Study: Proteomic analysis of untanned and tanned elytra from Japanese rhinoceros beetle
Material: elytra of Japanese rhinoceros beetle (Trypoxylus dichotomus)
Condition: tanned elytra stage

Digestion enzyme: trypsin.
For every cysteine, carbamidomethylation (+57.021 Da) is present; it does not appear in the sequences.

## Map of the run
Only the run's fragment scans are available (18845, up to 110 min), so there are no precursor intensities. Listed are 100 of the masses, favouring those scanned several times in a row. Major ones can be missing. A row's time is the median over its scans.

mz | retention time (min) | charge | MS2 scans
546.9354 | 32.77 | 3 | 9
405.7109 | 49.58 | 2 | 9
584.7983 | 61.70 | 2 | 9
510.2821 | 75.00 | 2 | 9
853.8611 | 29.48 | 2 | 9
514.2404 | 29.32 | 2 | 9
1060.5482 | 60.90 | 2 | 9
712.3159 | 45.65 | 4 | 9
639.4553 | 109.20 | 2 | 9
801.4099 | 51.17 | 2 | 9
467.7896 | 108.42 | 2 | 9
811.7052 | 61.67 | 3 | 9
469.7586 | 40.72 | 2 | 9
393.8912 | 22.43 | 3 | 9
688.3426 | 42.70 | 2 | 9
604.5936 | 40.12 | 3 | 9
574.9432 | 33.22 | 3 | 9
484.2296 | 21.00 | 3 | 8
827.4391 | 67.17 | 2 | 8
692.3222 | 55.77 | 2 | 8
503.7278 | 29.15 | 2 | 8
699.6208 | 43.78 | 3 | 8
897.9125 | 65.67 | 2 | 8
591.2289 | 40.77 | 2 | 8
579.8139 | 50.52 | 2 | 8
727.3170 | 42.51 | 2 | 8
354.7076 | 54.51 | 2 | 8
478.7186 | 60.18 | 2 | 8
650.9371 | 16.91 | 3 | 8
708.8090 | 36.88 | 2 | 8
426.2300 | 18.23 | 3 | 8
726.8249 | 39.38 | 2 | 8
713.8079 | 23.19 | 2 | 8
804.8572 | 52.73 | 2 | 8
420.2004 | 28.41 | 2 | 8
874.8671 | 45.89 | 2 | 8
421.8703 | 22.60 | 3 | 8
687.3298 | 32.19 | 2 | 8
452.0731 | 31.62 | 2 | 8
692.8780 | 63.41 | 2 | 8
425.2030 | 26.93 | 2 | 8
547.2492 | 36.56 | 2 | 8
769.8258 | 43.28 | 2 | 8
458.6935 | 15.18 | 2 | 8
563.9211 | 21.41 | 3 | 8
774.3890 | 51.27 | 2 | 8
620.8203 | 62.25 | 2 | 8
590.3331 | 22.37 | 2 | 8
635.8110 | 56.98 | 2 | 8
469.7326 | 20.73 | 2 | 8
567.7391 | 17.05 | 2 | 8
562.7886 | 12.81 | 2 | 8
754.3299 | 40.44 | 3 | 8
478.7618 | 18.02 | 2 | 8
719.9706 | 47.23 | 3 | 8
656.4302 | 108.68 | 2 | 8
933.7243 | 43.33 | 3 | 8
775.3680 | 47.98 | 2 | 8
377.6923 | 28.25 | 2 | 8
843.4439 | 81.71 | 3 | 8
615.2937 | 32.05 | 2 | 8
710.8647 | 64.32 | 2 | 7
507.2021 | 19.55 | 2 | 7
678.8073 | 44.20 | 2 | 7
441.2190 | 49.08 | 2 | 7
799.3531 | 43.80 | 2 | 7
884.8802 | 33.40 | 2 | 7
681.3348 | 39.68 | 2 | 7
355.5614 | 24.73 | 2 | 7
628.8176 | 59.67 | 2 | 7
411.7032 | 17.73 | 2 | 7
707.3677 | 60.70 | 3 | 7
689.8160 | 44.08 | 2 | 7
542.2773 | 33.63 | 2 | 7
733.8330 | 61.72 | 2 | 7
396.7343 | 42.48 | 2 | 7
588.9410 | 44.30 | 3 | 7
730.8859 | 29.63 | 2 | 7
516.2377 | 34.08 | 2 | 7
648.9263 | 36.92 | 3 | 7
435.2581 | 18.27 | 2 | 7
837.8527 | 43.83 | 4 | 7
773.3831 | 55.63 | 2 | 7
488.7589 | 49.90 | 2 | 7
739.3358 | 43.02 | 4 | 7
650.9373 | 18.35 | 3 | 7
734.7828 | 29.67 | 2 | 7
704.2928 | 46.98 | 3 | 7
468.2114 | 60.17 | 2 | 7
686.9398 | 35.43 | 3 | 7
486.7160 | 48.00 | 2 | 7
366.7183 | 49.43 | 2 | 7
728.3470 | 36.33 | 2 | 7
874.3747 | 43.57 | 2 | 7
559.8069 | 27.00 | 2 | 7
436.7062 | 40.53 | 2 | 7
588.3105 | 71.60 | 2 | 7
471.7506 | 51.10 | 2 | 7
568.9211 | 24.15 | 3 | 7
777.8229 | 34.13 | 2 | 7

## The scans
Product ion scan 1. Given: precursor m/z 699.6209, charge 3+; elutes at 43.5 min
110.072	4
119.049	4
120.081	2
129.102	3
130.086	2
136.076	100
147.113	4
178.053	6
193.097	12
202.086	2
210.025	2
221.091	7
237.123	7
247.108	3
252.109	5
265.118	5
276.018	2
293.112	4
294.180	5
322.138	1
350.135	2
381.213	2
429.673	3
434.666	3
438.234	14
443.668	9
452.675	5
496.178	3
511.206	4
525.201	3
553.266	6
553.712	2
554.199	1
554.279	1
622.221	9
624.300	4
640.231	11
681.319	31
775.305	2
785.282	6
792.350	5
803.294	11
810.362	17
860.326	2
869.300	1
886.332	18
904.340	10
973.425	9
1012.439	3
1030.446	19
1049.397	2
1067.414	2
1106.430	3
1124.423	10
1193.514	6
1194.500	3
Proposed peptides:
- HNEDGSYTYGYEGADGSFK (prob. 0.99)
Matched peaks: 110.072 is imm H | 120.081 is imm F | 129.102 is y1-H2O | 130.086 is y1-NH3 | 136.076 is imm Y | 147.113 is y1 | 193.097 is internal YG-CO | 221.091 is internal YG | 237.123 is internal YT-CO | 247.108 is internal YT-H2O | 252.109 is b2 | 265.118 is internal YT | 293.112 is internal YE | 294.180 is y2 | 322.138 is internal TYG | 350.135 is internal GYE | 381.213 is y3 | 438.234 is y4 | 443.668 is b8-H2O(2+) | 452.675 is b8(2+) | 496.178 is b4 | 525.201 is b9-H2O(2+) | 553.266 is y5 | 553.712 is b10-H2O(2+) | 554.199 is b10-NH3(2+) | 622.221 is b6-H2O | 624.300 is y6 | 640.231 is b6 | 681.319 is y7 | 785.282 is b7-H2O | 792.350 is y8-H2O | 803.294 is b7 | 810.362 is y8 | 886.332 is b8-H2O | 904.340 is b8 | 973.425 is y9 | 1012.439 is y10-H2O | 1030.446 is y10 | 1049.397 is b9-H2O | 1067.414 is b9 | 1124.423 is b10 | 1193.514 is y11

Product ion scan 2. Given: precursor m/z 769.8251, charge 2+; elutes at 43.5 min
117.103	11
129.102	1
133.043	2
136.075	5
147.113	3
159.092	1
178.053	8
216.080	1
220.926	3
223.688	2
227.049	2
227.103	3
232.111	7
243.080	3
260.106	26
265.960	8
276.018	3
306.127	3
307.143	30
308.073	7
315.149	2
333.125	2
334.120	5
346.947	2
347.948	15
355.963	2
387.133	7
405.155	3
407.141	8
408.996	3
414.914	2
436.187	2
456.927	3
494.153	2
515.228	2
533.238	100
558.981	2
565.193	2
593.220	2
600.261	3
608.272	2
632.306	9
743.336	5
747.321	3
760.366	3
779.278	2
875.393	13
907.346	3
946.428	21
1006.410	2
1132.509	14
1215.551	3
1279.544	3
Proposed peptides:
- VCM(ox)WADQVPECK (prob. 0.99)
Matched peaks: 129.102 is y1-H2O | 133.043 is imm C(cam) | 147.113 is y1 | 159.092 is imm W | 227.103 is internal PE | 232.111 is a2 | 260.106 is b2 | 306.127 is internal M(ox)W-CO | 307.143 is y2 | 308.073 is internal CM(ox) | 334.120 is internal M(ox)W | 387.133 is internal PEC | 407.141 is b3 | 436.187 is y3 | 494.153 is internal CM(ox)W | 515.228 is y4-H2O | 533.238 is y4 | 565.193 is internal CM(ox)WA | 593.220 is b4 | 600.261 is b5-CH4SO | 632.306 is y5 | 743.336 is y6-NH3 | 760.366 is y6 | 779.278 is b6 | 875.393 is y7 | 907.346 is b7 | 946.428 is y8 | 1006.410 is b8 | 1132.509 is y9 | 1215.551 is y10-CH4SO | 1279.544 is y10

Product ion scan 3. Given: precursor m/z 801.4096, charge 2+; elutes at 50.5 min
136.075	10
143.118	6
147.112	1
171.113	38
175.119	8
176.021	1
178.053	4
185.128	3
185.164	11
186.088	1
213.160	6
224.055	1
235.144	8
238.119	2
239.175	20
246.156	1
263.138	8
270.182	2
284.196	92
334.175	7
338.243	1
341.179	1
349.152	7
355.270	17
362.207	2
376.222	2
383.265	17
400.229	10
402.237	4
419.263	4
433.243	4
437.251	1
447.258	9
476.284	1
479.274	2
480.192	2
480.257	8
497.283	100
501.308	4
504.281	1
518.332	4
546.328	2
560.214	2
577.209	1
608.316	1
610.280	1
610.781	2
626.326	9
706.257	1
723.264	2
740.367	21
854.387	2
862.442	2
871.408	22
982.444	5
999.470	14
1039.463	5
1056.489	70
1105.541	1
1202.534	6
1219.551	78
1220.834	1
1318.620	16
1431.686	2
Proposed peptides:
- VALVYGQMNEPPGAR (prob. 0.99)
Matched peaks: 136.075 is imm Y | 143.118 is a2 | 171.113 is b2 | 175.119 is y1 | 185.128 is internal AL | 185.164 is internal LV-CO | 186.088 is internal GQ | 213.160 is internal LV | 235.144 is internal VY-CO | 246.156 is y2 | 263.138 is internal VY | 284.196 is b3 | 349.152 is internal YGQ | 355.270 is a4 | 376.222 is internal LVY | 383.265 is b4 | 400.229 is y4 | 433.243 is internal LVYG | 447.258 is internal ALVY | 480.192 is internal YGQM | 480.257 is y5-NH3 | 497.283 is y5 | 518.332 is a5 | 546.328 is b5 | 608.316 is y6-H2O | 610.280 is y11(2+) | 610.781 is y11(2+) 13C | 626.326 is y6 | 740.367 is y7 | 854.387 is y8-NH3 | 862.442 is b8 | 871.408 is y8 | 982.444 is y9-NH3 | 999.470 is y9 | 1039.463 is y10-NH3 | 1056.489 is y10 | 1105.541 is b10 | 1202.534 is y11-NH3 | 1219.551 is y11 | 1318.620 is y12

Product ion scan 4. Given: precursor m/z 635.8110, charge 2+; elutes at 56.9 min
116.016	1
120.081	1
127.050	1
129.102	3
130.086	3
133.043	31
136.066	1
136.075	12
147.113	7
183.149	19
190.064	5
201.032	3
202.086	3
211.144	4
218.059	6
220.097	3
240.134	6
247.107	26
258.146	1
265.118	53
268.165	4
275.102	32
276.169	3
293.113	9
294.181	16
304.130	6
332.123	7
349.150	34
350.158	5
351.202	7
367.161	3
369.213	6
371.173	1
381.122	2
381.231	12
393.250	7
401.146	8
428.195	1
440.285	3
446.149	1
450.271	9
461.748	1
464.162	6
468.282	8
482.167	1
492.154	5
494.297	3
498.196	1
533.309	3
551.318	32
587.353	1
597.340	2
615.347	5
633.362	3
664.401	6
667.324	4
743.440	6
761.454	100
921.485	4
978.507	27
Proposed peptides:
- EYGCPIGTVFK (prob. 0.99)
Matched peaks: 120.081 is imm F | 129.102 is y1-H2O | 130.086 is y1-NH3 | 133.043 is imm C(cam) | 136.075 is imm Y | 147.113 is y1 | 183.149 is internal PI-CO | 190.064 is internal GC-CO | 211.144 is internal PI | 218.059 is internal GC | 240.134 is internal GTV-H2O | 258.146 is internal GTV | 265.118 is a2 | 268.165 is internal PIG | 275.102 is b2-H2O | 276.169 is y2-H2O | 293.113 is b2 | 294.181 is y2 | 332.123 is b3-H2O | 369.213 is internal PIGT | 371.173 is internal CPI | 381.122 is internal YGC | 381.231 is y7(2+) | 393.250 is y3 | 428.195 is internal GCPI | 468.282 is internal PIGTV | 492.154 is b4-H2O | 494.297 is y4 | 533.309 is y5-H2O | 551.318 is y5 | 615.347 is internal PIGTVF | 664.401 is y6 | 743.440 is y7-H2O | 761.454 is y7 | 921.485 is y8 | 978.507 is y9

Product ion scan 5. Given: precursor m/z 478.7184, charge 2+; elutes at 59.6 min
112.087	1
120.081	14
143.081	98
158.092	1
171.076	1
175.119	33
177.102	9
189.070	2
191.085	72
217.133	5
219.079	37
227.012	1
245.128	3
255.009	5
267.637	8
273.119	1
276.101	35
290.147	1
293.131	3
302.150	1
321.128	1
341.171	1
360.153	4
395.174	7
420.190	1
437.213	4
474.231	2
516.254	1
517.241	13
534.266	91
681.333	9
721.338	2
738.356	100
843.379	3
Proposed peptides:
- SMGFPFDR (prob. 0.99)
Matched peaks: 112.087 is imm R-NH3 | 120.081 is imm F | 158.092 is y1-NH3 | 175.119 is y1 | 189.070 is internal MG | 191.085 is a2 | 217.133 is internal FP-CO | 219.079 is b2 | 245.128 is internal FP | 267.637 is y4(2+) | 273.119 is y2-NH3 | 276.101 is b3 | 290.147 is y2 | 302.150 is internal GFP | 341.171 is y5(2+) | 360.153 is internal PFD | 420.190 is y3-NH3 | 437.213 is y3 | 516.254 is y4-H2O | 517.241 is y4-NH3 | 534.266 is y4 | 681.333 is y5 | 738.356 is y6

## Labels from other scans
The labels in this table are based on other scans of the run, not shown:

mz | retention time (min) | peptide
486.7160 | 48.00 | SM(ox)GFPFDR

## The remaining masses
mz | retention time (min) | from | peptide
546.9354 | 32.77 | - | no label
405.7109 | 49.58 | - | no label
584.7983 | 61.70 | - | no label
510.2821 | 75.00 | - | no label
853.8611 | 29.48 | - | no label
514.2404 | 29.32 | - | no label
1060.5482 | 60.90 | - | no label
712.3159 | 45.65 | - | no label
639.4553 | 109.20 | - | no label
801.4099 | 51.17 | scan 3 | VALVYGQMNEPPGAR
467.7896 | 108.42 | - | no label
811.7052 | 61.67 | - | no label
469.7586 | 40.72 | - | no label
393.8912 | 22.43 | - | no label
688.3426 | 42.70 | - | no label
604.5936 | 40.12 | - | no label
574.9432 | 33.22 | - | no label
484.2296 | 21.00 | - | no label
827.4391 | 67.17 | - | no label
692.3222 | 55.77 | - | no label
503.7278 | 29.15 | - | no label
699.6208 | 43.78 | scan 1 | HNEDGSYTYGYEGADGSFK
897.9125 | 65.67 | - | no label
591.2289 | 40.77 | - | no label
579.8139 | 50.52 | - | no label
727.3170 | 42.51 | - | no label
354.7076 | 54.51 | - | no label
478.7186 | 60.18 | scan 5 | SMGFPFDR
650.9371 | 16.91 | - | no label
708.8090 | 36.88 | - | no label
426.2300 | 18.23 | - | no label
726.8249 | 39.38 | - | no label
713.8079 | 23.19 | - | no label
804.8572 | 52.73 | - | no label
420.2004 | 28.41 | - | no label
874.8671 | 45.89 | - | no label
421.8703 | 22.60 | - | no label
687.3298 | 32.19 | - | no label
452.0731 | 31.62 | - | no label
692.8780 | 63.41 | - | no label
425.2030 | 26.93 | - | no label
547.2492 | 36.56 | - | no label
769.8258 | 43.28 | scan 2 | VCM(ox)WADQVPECK
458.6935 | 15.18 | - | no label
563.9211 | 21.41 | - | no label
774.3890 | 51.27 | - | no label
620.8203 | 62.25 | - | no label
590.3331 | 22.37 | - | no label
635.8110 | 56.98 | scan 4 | EYGCPIGTVFK
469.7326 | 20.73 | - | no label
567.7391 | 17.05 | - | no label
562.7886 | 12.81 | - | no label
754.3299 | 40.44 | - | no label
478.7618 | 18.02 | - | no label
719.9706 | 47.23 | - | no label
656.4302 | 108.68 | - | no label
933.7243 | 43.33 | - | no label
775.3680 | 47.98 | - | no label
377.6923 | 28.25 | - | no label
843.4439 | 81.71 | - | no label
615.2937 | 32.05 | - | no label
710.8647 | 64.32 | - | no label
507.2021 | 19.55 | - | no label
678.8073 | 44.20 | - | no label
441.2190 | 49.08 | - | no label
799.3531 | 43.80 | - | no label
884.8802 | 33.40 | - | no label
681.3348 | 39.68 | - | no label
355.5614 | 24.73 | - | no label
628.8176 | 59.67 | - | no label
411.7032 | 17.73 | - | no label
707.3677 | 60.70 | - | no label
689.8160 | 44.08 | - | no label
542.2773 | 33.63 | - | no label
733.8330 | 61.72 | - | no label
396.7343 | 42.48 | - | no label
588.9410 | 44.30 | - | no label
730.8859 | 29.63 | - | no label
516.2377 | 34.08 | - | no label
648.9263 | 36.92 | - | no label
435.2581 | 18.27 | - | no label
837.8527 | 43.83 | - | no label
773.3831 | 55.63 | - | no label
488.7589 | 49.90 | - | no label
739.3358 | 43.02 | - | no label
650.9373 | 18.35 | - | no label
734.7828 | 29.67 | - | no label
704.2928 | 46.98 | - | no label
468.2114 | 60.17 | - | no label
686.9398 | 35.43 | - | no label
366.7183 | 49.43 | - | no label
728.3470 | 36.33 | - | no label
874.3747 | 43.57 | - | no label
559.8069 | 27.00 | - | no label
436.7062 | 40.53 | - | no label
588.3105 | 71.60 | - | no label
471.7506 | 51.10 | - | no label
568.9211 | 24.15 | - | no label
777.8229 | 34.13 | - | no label